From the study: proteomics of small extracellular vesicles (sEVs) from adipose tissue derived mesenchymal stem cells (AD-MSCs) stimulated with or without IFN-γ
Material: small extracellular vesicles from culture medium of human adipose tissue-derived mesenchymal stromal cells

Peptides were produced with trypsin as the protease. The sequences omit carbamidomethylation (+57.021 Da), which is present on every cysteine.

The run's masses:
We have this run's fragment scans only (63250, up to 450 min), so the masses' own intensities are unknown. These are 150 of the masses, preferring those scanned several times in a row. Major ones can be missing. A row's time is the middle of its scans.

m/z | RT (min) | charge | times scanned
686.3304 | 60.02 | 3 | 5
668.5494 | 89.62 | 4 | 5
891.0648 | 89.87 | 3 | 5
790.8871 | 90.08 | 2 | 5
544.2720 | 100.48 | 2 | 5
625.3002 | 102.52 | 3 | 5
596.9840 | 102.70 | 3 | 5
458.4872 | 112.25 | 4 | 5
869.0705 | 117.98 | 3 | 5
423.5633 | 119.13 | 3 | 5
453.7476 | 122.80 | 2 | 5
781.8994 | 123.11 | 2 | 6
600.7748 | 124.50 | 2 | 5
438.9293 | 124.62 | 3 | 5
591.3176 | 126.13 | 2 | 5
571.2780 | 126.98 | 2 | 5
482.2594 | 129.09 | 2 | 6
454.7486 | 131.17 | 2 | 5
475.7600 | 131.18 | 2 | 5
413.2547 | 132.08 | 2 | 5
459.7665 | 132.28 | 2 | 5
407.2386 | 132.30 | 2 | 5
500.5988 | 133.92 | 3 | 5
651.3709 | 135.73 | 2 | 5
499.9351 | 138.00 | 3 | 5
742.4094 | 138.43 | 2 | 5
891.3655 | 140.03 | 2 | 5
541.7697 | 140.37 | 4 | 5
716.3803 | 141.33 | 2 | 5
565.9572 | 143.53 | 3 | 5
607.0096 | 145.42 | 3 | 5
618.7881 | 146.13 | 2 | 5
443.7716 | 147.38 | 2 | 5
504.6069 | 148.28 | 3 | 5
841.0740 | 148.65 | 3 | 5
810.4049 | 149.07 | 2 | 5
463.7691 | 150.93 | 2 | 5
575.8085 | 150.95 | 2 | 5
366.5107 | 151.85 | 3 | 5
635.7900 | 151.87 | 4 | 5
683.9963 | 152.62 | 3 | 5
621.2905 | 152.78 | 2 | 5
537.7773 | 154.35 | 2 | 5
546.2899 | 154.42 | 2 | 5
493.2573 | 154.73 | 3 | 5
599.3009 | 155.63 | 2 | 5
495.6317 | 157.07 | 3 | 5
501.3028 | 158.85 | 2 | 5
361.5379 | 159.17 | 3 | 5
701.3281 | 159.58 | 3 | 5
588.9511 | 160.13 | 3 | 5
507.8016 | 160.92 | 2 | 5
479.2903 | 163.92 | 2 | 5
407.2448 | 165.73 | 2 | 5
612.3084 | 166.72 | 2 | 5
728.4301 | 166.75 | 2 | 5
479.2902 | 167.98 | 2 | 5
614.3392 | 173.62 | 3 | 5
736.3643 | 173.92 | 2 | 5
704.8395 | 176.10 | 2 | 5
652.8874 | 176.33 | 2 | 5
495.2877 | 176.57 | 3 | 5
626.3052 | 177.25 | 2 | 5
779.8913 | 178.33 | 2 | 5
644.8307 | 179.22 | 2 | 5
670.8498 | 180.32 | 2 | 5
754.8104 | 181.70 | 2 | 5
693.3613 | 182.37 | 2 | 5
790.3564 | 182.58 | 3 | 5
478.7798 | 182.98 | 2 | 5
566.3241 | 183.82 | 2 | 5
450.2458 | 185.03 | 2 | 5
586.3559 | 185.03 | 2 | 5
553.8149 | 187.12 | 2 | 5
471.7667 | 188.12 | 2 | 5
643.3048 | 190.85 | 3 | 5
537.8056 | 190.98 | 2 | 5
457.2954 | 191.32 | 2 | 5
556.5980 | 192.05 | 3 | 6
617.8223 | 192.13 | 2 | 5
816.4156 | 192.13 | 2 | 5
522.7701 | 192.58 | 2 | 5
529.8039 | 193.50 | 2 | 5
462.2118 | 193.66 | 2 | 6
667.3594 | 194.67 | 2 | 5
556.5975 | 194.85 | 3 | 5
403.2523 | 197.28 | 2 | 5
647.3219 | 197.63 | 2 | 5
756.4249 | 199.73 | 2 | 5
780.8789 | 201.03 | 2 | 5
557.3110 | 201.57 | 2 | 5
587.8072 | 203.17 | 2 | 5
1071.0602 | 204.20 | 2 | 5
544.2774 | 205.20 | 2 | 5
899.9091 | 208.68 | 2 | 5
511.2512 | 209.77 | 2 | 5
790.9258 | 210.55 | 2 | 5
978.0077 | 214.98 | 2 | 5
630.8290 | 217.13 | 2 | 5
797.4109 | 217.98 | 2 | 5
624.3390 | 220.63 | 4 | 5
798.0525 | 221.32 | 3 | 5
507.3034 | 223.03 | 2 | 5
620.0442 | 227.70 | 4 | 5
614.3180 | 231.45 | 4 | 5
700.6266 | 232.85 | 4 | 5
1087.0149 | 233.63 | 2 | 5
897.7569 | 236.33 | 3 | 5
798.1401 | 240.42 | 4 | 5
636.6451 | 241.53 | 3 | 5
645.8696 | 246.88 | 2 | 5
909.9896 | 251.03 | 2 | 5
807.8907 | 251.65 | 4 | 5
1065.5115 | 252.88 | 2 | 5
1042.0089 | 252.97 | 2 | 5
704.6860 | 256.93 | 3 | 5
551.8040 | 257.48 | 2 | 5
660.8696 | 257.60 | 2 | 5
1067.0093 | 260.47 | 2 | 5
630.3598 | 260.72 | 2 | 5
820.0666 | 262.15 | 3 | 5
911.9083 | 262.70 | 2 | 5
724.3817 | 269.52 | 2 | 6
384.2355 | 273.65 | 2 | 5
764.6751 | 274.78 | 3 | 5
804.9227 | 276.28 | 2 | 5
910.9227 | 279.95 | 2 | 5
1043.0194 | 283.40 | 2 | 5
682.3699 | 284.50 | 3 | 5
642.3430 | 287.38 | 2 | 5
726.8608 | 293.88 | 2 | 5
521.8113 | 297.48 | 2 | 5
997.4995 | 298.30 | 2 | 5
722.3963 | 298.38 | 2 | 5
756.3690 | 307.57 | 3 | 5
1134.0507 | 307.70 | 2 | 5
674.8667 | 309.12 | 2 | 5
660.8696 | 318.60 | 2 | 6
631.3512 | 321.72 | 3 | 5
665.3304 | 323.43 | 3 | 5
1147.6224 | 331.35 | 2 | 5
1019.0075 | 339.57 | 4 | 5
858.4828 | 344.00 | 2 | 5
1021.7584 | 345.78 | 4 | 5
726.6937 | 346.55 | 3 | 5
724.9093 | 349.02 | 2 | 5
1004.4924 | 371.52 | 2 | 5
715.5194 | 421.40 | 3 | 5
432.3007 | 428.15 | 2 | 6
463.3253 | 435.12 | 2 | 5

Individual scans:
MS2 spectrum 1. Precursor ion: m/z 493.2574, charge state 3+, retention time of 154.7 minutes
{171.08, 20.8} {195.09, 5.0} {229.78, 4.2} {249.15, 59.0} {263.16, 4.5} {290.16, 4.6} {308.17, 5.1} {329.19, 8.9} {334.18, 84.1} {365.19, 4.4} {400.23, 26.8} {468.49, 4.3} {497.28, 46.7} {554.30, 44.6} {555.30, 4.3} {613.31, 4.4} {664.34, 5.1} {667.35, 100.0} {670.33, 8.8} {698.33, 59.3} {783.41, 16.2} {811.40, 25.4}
Hits:
#1 GLHGEFGLP[Oxidation]GPAGPR, 0.90
Peak labels: 329.19 y3, 400.23 y4, 497.28 y5, 249.15 y5(2+), 554.30 y6, 667.35 y7, 334.18 y7(2+), 308.17 b3, 365.19 b4, 698.33 b7, 811.40 b8, 290.16 b3-18, 670.33 a7, 783.41 a8, 171.08 internal P[Oxidation]G, 195.09 internal HG

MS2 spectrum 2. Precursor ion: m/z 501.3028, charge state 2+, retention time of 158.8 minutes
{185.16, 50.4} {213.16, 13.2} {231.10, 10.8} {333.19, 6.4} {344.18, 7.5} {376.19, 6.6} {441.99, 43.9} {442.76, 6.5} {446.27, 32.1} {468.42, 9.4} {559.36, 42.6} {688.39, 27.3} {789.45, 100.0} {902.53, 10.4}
Hits:
#1 VLTEIIASR, 0.99
Peak labels: 333.19 y3, 446.27 y4, 559.36 y5, 688.39 y6, 789.45 y7, 902.53 y8, 213.16 b2, 442.76 y8-18(2+), 185.16 a2, 231.10 internal TE, 344.18 internal LTE

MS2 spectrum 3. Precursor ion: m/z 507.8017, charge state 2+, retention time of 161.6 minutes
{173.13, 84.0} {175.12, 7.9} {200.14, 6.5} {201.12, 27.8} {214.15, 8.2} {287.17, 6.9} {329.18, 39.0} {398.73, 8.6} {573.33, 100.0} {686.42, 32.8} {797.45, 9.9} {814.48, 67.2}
Hits:
#1 SIQLPTTVR, 0.99
Peak labels: 175.12 y1, 573.33 y5, 287.17 y5(2+), 686.42 y6, 814.48 y7, 201.12 b2, 329.18 b3, 797.45 y7-17, 398.73 y7-18(2+), 173.13 a2

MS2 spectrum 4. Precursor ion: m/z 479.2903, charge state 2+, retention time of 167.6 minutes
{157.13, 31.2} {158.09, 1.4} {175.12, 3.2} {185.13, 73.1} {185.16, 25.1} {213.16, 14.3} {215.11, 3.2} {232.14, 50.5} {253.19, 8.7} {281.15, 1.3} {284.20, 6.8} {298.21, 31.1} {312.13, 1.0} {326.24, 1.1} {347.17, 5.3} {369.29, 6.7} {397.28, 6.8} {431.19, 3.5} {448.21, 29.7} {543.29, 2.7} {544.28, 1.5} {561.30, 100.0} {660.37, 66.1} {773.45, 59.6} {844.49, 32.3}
Hits:
#1 IALVITDGR, 0.99
Peak labels: 175.12 y1, 232.14 y2, 347.17 y3, 448.21 y4, 561.30 y5, 281.15 y5(2+), 660.37 y6, 773.45 y7, 844.49 y8, 185.13 b2, 298.21 b3, 397.28 b4, 158.09 y1-17, 215.11 y2-17, 431.19 y4-17, 543.29 y5-18, 544.28 y5-17, 157.13 a2, 369.29 a4, 185.16 internal LV-28, 213.16 internal LV, 284.20 internal ALV, 326.24 internal LVI

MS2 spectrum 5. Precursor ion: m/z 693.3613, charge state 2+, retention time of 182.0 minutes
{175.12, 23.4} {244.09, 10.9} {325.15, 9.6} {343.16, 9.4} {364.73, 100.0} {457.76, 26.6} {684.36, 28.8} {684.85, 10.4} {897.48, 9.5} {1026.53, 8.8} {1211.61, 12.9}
Hits:
#1 [Formyl]-QSVEADINGLRR, 0.35
Peak labels: 175.12 y1, 364.73 y6(2+), 457.76 y8(2+), 244.09 b2, 343.16 b3, 1211.61 b11, 1026.53 y9-17, 325.15 b3-18, 684.36 parent-18(2+), 684.85 parent-17(2+)

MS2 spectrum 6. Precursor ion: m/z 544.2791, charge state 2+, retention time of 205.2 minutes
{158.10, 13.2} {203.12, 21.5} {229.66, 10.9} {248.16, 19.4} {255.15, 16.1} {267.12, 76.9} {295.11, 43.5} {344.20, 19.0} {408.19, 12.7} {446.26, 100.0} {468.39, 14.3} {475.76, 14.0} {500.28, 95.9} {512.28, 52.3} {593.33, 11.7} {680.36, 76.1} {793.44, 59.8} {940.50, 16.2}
Hits:
#1 M[Oxidation]FLSFPTTK, 0.99
Peak labels: 248.16 y2, 446.26 y4, 593.33 y5, 680.36 y6, 793.44 y7, 295.11 b2, 408.19 b3, 344.20 b3-64, 267.12 a2, 512.28 parent-64(2+)

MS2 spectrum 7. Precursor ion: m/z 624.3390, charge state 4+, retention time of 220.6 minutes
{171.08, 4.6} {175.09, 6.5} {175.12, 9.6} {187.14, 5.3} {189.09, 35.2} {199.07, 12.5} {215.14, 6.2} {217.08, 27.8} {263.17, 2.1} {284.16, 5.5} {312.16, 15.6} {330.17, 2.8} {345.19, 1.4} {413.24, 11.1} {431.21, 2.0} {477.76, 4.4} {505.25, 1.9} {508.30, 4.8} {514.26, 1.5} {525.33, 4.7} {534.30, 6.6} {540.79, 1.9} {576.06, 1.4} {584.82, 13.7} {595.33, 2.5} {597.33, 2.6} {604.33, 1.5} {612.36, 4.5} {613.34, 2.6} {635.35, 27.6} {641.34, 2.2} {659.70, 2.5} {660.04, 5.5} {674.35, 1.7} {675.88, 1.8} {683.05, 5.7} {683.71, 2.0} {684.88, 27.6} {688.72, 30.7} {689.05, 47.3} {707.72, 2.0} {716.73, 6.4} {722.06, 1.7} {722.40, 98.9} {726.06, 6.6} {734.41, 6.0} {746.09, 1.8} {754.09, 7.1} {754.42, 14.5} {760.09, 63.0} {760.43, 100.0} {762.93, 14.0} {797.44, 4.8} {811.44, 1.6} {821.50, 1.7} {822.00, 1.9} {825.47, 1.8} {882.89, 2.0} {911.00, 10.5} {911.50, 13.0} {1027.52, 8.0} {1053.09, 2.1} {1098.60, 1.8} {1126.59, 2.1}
Hits:
#1 DTLTSRPAQGVVTTLENVSPPRR, 0.99
Peak labels: 175.12 y1, 525.33 y4, 263.17 y4(2+), 612.36 y5, 825.47 y7, 413.24 y7(2+), 477.76 y8(2+), 534.30 y9(2+), 584.82 y10(2+), 635.35 y11(2+), 684.88 y12(2+), 734.41 y13(2+), 762.93 y14(2+), 911.00 y17(2+), 659.70 y18(3+), 688.72 y19(3+), 722.40 y20(3+), 760.09 y21(3+), 217.08 b2, 330.17 b3, 431.21 b4, 674.35 b6, 1027.52 b10, 514.26 b10(2+), 1126.59 b11, 508.30 y4-17, 595.33 y5-17, 675.88 y12-18(2+), 199.07 b2-18, 312.16 b3-18, 505.25 b10-18(2+), 604.33 b12-18(2+), 189.09 a2, 1098.60 a11, 187.14 internal TL-28, 215.14 internal TL, 284.16 internal VSP, 345.19 internal TSR, 660.04 y18(3+) 13C, 689.05 y19(3+) 13C, 760.43 y21(3+) 13C, 911.50 y17(2+) 13C

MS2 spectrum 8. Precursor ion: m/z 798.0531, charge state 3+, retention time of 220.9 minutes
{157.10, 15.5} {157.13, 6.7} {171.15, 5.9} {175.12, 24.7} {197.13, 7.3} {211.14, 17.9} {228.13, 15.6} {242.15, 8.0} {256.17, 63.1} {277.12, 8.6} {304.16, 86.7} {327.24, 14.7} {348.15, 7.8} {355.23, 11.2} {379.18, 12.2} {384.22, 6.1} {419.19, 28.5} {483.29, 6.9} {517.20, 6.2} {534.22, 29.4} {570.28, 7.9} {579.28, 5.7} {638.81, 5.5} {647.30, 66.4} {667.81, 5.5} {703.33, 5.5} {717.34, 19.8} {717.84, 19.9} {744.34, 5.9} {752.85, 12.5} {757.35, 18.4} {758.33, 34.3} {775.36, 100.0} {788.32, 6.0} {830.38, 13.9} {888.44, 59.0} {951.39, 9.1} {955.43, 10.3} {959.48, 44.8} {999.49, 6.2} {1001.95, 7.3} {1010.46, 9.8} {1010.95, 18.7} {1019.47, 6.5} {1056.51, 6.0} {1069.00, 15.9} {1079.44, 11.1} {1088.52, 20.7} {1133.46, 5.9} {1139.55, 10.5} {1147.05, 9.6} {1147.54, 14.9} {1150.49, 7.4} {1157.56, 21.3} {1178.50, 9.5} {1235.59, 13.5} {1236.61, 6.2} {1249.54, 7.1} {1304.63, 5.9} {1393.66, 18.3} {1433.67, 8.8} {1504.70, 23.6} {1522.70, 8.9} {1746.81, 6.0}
Hits:
#1 VGVVQYSHEGTFEAIQLDDER, 0.99
Peak labels: 175.12 y1, 304.16 y2, 419.19 y3, 534.22 y4, 647.30 y5, 775.36 y6, 888.44 y7, 959.48 y8, 1088.52 y9, 1235.59 y10, 1393.66 y12, 1522.70 y13, 830.38 y14(2+), 955.43 y16(2+), 1019.47 y17(2+), 1069.00 y18(2+), 1147.05 y20(2+), 157.10 b2, 256.17 b3, 355.23 b4, 483.29 b5, 999.49 b9, 1056.51 b10, 1157.56 b11, 579.28 b11(2+), 1304.63 b12, 1433.67 b13, 717.34 b13(2+), 1504.70 b14, 752.85 b14(2+), 757.35 y6-18, 758.33 y6-17, 379.18 y6-18(2+), 1010.46 y17-18(2+), 1010.95 y17-17(2+), 1139.55 b11-18, 570.28 b11-18(2+), 744.34 b14-17(2+), 327.24 a4, 228.13 internal VQ, 242.15 internal IQ, 277.12 internal FE, 348.15 internal FEA, 384.22 internal GVVQ, 517.20 internal YSHE, 717.84 b13(2+) 13C, 1147.54 y20(2+) 13C

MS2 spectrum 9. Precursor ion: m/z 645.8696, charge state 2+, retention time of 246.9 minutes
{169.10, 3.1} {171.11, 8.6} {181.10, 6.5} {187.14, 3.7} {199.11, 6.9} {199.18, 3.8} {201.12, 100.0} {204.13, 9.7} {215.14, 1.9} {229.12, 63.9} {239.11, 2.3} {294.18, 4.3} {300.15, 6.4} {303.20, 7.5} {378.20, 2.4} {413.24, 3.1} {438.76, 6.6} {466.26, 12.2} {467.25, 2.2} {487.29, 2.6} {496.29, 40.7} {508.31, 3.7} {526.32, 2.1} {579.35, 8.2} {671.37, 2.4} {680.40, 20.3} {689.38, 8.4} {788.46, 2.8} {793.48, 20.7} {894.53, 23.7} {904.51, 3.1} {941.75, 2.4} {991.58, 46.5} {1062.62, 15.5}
Hits:
#1 DIAPTLTLYVGK, 0.99
Peak labels: 204.13 y2, 303.20 y3, 466.26 y4, 579.35 y5, 680.40 y6, 793.48 y7, 894.53 y8, 991.58 y9, 496.29 y9(2+), 1062.62 y10, 229.12 b2, 300.15 b3, 438.76 y8-18(2+), 487.29 y9-18(2+), 201.12 a2, 169.10 internal AP, 171.11 internal PT-28, 181.10 internal PT-18, 187.14 internal TL-28, 199.11 internal PT, 215.14 internal TL, 378.20 internal TLY, 413.24 internal PTLT, 526.32 internal PTLTL, 689.38 internal PTLTLY

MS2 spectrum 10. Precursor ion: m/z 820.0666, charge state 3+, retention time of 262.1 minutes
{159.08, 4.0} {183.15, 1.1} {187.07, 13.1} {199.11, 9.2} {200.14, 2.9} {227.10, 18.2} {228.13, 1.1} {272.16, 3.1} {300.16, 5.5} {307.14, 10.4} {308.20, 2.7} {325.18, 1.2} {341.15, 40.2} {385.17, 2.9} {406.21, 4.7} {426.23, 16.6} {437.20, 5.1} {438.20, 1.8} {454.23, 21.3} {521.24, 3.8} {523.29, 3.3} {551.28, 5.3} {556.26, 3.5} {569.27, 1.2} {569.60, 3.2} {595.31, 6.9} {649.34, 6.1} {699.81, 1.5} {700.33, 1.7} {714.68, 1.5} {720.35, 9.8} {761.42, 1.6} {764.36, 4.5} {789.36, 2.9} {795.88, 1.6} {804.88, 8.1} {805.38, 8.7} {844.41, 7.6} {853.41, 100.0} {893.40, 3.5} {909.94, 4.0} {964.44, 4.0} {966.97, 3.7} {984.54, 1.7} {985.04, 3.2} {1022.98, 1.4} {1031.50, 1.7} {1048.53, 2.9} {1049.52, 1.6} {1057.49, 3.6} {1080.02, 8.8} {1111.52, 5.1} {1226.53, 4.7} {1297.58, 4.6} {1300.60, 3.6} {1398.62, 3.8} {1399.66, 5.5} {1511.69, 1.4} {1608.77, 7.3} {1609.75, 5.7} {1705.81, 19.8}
Hits:
#1 DAIPENLPPLTADFAEDKDVCK, 0.99
Peak labels: 307.14 y2, 406.21 y3, 521.24 y4, 649.34 y5, 764.36 y6, 893.40 y7, 964.44 y8, 1111.52 y9, 556.26 y9(2+), 1226.53 y10, 1297.58 y11, 1398.62 y12, 699.81 y12(2+), 1511.69 y13, 1608.77 y14, 804.88 y14(2+), 1705.81 y15, 853.41 y15(2+), 909.94 y16(2+), 966.97 y17(2+), 1031.50 y18(2+), 1080.02 y19(2+), 720.35 y19(3+), 187.07 b2, 300.16 b3, 438.20 y7-18(2+), 795.88 y14-18(2+), 844.41 y15-18(2+), 1022.98 y18-17(2+), 159.08 a2, 272.16 a3, 199.11 internal PE-28, 200.14 internal NL-28, 227.10 internal PE, 228.13 internal NL, 308.20 internal LPP, 341.15 internal PEN, 454.23 internal IPEN, 551.28 internal PENLP, 595.31 internal PPLTAD, 805.38 y14(2+) 13C

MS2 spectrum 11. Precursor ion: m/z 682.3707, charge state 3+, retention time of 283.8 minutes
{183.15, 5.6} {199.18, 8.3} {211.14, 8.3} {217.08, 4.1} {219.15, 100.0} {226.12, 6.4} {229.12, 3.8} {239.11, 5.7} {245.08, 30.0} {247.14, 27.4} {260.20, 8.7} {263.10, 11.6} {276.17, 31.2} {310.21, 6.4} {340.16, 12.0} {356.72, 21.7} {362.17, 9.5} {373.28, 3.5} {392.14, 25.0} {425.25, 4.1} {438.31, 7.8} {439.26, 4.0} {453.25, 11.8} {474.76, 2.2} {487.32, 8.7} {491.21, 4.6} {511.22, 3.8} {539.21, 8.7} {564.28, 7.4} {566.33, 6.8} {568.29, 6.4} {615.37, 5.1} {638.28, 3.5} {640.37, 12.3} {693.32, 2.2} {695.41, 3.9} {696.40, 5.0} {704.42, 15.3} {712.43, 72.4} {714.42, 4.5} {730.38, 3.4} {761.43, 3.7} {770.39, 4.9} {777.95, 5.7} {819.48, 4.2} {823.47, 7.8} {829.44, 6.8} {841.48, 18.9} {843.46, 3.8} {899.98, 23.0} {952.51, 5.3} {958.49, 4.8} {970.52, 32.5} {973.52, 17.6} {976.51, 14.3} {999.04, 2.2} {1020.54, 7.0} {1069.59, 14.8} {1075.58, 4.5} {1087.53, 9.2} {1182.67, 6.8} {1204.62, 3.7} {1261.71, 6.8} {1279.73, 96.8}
Hits:
#1 VFDEFKPLVEEPQNLIK, 0.99
Peak labels: 260.20 y2, 373.28 y3, 487.32 y4, 712.43 y6, 356.72 y6(2+), 841.48 y7, 970.52 y8, 1069.59 y9, 1182.67 y10, 1279.73 y11, 640.37 y11(2+), 704.42 y12(2+), 777.95 y13(2+), 899.98 y15(2+), 973.52 y16(2+), 247.14 b2, 362.17 b3, 491.21 b4, 638.28 b5, 976.51 b8, 1075.58 b9, 1204.62 b10, 695.41 y6-17, 823.47 y7-18, 952.51 y8-18, 1261.71 y11-18, 219.15 a2, 183.15 internal PL-28, 211.14 internal PL, 217.08 internal DE-28, 226.12 internal PQ, 229.12 internal VE, 245.08 internal DE, 263.10 internal FD, 276.17 internal FK, 310.21 internal PLV, 340.16 internal PQN, 392.14 internal FDE, 438.31 internal KPLV, 439.26 internal PLVE, 453.25 internal PQNL, 539.21 internal FDEF, 566.33 internal PQNLI

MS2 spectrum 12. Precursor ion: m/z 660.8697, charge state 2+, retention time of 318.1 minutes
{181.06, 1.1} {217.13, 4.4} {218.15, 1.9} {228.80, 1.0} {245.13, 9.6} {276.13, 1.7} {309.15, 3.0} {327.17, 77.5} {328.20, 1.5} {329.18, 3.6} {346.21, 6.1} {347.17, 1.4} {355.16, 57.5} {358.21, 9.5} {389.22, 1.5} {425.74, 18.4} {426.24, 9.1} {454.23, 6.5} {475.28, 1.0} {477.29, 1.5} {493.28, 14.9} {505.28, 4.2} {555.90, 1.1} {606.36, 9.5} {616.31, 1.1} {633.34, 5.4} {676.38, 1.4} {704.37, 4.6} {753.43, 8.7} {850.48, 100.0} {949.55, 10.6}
Hits:
#1 QSGVVPFIFQAK, 0.99
Peak labels: 218.15 y2, 346.21 y3, 493.28 y4, 606.36 y5, 753.43 y6, 850.48 y7, 425.74 y7(2+), 949.55 y8, 475.28 y8(2+), 328.20 y3-18, 329.18 y3-17, 355.16 b4-17, 454.23 b5-17, 217.13 internal PF-28, 245.13 internal PF, 276.13 internal FQ, 347.17 internal FQA, 358.21 internal PFI, 389.22 internal IFQ, 505.28 internal PFIF, 633.34 internal PFIFQ, 704.37 internal PFIFQA

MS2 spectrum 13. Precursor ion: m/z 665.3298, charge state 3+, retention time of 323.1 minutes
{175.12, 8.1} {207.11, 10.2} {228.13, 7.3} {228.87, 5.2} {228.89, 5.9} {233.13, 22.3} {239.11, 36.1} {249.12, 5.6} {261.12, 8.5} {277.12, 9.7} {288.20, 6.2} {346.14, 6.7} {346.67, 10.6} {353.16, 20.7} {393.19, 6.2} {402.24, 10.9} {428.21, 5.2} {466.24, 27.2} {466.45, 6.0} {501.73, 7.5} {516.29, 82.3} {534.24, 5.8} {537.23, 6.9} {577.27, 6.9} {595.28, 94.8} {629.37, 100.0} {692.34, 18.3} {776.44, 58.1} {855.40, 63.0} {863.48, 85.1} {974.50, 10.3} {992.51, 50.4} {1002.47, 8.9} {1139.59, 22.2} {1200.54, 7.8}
Hits:
#1 THNLEPYFESFINNLR, 0.99
Peak labels: 175.12 y1, 288.20 y2, 402.24 y3, 516.29 y4, 629.37 y5, 776.44 y6, 863.48 y7, 992.51 y8, 1139.59 y9, 239.11 b2, 353.16 b3, 466.24 b4, 595.28 b5, 692.34 b6, 346.67 b6(2+), 855.40 b7, 428.21 b7(2+), 1002.47 b8, 501.73 b8(2+), 974.50 y8-18, 577.27 b5-18, 1200.54 b10-18, 228.13 internal NL, 233.13 internal PY-28, 249.12 internal FE-28, 261.12 internal PY, 277.12 internal FE, 537.23 internal EPYF

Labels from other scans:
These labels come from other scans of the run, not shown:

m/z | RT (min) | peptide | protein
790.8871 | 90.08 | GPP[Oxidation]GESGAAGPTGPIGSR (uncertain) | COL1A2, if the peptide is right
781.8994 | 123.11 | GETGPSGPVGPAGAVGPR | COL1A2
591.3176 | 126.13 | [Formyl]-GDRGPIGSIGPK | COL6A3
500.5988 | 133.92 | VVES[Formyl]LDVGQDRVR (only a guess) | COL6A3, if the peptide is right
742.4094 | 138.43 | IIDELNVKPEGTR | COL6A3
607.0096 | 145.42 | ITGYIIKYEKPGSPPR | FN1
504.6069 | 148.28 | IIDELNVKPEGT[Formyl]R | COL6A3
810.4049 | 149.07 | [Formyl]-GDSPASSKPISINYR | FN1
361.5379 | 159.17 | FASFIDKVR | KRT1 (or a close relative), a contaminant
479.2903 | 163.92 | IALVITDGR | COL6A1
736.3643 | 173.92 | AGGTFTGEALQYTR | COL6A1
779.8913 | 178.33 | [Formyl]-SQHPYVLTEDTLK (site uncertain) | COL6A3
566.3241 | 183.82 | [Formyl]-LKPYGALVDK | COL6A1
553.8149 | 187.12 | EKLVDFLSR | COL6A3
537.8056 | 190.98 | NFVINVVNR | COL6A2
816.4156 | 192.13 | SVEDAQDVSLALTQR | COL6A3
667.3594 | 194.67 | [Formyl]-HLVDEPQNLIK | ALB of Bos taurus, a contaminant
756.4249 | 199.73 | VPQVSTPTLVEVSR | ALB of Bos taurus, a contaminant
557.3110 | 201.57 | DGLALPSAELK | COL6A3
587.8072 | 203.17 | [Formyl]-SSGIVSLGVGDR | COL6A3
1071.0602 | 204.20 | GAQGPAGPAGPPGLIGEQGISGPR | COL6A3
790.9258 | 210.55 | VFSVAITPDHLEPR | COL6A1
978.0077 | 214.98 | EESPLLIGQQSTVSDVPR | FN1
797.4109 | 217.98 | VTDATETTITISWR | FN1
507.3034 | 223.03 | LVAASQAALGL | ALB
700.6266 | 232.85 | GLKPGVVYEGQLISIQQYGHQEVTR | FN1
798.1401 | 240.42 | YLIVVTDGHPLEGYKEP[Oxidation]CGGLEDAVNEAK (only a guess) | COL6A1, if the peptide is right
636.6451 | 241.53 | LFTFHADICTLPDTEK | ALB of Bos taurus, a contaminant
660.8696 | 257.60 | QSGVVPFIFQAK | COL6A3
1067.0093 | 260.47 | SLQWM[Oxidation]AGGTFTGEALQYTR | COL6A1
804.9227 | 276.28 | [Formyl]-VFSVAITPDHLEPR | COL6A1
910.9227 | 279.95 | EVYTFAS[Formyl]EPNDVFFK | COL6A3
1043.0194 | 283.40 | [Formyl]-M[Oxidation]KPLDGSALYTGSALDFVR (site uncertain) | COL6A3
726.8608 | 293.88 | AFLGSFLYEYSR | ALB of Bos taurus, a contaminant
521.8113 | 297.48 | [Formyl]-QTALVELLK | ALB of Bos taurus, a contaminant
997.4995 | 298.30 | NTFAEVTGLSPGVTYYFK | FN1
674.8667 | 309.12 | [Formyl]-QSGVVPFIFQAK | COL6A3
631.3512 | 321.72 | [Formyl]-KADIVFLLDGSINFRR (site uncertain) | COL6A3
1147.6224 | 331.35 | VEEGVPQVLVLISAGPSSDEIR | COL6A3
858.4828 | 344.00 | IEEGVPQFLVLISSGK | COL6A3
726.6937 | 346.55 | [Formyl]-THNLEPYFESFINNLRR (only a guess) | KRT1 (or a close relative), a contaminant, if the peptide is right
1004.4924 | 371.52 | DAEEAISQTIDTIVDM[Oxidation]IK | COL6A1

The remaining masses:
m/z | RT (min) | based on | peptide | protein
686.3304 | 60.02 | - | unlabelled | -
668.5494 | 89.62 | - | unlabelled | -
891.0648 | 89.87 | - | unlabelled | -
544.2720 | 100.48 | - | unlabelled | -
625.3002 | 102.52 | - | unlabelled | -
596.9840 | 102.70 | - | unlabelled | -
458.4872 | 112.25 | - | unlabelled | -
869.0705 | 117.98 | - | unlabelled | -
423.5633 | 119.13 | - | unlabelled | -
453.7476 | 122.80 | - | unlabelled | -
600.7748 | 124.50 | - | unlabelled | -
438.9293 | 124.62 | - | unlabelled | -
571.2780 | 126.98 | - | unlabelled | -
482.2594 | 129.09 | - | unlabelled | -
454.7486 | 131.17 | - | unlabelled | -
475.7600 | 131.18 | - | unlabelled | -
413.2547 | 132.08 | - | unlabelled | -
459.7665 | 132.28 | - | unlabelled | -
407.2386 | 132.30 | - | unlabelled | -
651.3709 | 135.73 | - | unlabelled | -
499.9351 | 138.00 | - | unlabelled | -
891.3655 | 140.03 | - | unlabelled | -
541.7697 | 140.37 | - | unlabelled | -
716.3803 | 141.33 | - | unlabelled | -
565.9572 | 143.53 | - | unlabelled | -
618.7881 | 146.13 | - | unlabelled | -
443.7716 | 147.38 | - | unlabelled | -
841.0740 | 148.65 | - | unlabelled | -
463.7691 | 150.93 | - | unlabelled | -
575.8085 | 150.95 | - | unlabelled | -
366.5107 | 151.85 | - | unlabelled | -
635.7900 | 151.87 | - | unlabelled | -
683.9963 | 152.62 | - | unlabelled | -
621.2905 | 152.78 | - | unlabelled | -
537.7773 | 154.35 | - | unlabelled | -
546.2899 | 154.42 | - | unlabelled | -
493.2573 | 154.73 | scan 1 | GLHGEFGLP[Oxidation]GPAGPR | COL1A2
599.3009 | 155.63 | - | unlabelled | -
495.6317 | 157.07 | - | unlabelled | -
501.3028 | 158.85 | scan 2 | VLTEIIASR | ANXA5
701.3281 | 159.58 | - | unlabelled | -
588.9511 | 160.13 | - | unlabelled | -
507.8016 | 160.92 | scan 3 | SIQLPTTVR | ANPEP
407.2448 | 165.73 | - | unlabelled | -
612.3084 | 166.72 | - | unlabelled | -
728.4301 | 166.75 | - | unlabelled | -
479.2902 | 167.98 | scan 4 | IALVITDGR | COL6A1
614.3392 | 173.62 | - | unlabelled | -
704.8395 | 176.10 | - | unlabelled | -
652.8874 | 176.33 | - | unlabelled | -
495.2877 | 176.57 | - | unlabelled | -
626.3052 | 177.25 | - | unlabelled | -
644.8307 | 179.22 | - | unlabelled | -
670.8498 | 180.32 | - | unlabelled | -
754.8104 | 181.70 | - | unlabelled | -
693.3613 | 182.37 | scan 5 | [Formyl]-QSVEADINGLRR (only a guess) | KRT10 (or a close relative), a contaminant, if the peptide is right
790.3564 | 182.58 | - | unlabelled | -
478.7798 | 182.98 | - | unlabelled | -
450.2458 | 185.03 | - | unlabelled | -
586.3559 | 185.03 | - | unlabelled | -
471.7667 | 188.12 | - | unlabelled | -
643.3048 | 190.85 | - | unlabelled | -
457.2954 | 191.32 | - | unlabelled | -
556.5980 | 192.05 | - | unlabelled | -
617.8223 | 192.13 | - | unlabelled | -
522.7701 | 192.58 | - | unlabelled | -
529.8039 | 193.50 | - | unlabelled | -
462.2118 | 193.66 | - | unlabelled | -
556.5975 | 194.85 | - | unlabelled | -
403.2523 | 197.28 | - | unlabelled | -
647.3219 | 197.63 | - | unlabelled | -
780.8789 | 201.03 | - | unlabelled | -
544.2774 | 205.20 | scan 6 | M[Oxidation]FLSFPTTK | HBA1 (or a close relative)
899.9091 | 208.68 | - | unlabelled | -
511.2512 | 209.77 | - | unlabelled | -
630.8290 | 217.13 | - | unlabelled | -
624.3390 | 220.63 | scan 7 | DTLTSRPAQGVVTTLENVSPPRR | FN1
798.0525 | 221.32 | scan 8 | VGVVQYSHEGTFEAIQLDDER | COL6A2
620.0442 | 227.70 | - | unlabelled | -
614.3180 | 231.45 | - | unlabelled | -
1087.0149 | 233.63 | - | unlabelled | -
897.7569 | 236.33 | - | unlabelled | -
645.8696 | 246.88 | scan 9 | DIAPTLTLYVGK | HP (or a close relative)
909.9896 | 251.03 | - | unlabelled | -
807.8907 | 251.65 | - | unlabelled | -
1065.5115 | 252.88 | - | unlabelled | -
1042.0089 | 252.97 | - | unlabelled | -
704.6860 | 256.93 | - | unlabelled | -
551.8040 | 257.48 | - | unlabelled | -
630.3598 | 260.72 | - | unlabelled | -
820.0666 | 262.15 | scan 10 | DAIPENLPPLTADFAEDKDVCK | ALB of Bos taurus, a contaminant
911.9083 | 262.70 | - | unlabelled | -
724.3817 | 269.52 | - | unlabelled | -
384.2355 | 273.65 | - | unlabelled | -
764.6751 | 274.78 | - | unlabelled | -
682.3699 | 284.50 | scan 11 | VFDEFKPLVEEPQNLIK | ALB
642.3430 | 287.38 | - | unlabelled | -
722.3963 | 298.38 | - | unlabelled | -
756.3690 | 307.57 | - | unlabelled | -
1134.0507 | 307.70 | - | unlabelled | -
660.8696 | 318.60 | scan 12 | QSGVVPFIFQAK | COL6A3
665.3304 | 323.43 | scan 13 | THNLEPYFESFINNLR | KRT1 (or a close relative), a contaminant
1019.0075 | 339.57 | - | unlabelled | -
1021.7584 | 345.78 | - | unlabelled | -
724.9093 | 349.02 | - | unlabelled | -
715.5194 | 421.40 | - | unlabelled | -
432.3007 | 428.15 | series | likely a PEG-type polymer or detergent, one of a series 44.026 Da apart in neutral mass | -
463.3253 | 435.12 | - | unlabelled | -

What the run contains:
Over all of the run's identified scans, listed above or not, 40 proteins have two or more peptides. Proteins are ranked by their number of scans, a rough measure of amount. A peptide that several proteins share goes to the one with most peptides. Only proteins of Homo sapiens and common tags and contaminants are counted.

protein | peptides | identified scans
Collagen alpha-3(VI) chain (COL6A3, P12111) | 160 | 1808
Trypsin (P00761, Sus scrofa), a common contaminant | 30 | 1050
Albumin (ALB, P02769, Bos taurus), a common contaminant | 36 | 587
Fibronectin (FN1, P02751) | 62 | 496
Collagen alpha-1(VI) chain (COL6A1, P12109) | 34 | 424
Collagen alpha-2(VI) chain (COL6A2, P12110) | 27 | 215
Keratin, type II cytoskeletal 1 (KRT1, P04264), a common contaminant | 16 | 73
Albumin (ALB, P02768) | 14 | 68
Haptoglobin (HP, P00738) | 6 | 27
Keratin, type I cytoskeletal 10 (KRT10, P13645), a common contaminant | 9 | 26
Hemopexin (HPX, P02790) | 6 | 26
Collagen alpha-2(I) chain (COL1A2, P08123) | 9 | 20
Histone H2A type 1-B/E (H2AC4, P04908) (or a close relative) | 3 | 19
Alpha-2-macroglobulin (A2M, Q7SIH1, Bos taurus), a common contaminant | 11 | 18
Transforming growth factor-beta-induced protein ig-h3 (TGFBI, Q15582) | 5 | 17
Aminopeptidase N (ANPEP, P15144) | 5 | 17
Actin, cytoplasmic 2 (ACTG1, P63261) (or a close relative) | 4 | 15
Vitamin D-binding protein (GC, Q3MHN5, Bos taurus), a common contaminant | 4 | 12
Hemoglobin subunit beta (HBB, P02070, Bos taurus), a common contaminant | 4 | 11
Hemoglobin subunit alpha (HBA1, P69905) | 3 | 10
Histone H4 (H4C1, P62805) | 3 | 9
Complement C3 (C3, Q2UVX4, Bos taurus), a common contaminant | 5 | 8
Alpha-1-antiproteinase (SERPINA1, P34955, Bos taurus), a common contaminant | 4 | 8
Heat shock cognate 71 kDa protein (HSPA8, P11142) | 3 | 7
Lactadherin (MFGE8, Q08431) | 3 | 7
Collagen alpha-1(I) chain (COL1A1, P02452) | 2 | 7
Keratin, type II cytoskeletal 2 epidermal (KRT2, P35908), a common contaminant | 4 | 6
Prostaglandin F2 receptor negative regulator (PTGFRN, Q9P2B2) | 3 | 6
Serotransferrin (TF, P02787) | 3 | 5
Ubiquitin-ribosomal protein eL40 fusion protein (UBA52, P62987) (or a close relative) | 2 | 5
Apolipoprotein A-I (APOA1, P15497, Bos taurus), a common contaminant | 3 | 4
Elongation factor 1-alpha 1 (EEF1A1, P68104) (or a close relative) | 2 | 4
Annexin A2 (ANXA2, P07355) | 2 | 4
Annexin A5 (ANXA5, P08758) | 2 | 4
Histone H2B type 3-B (H2BC26, Q8N257) (or a close relative) | 2 | 3
Versican core protein (VCAN, P13611) | 2 | 3
Keratin, type I cytoskeletal 9 (KRT9, P35527), a common contaminant | 2 | 2
Myosin-binding protein C, slow-type (MYBPC1, Q00872) | 2 | 2
Heat shock 70 kDa protein 1A (HSPA1A, P0DMV8) | 2 | 2
5'-nucleotidase (NT5E, P21589) | 2 | 2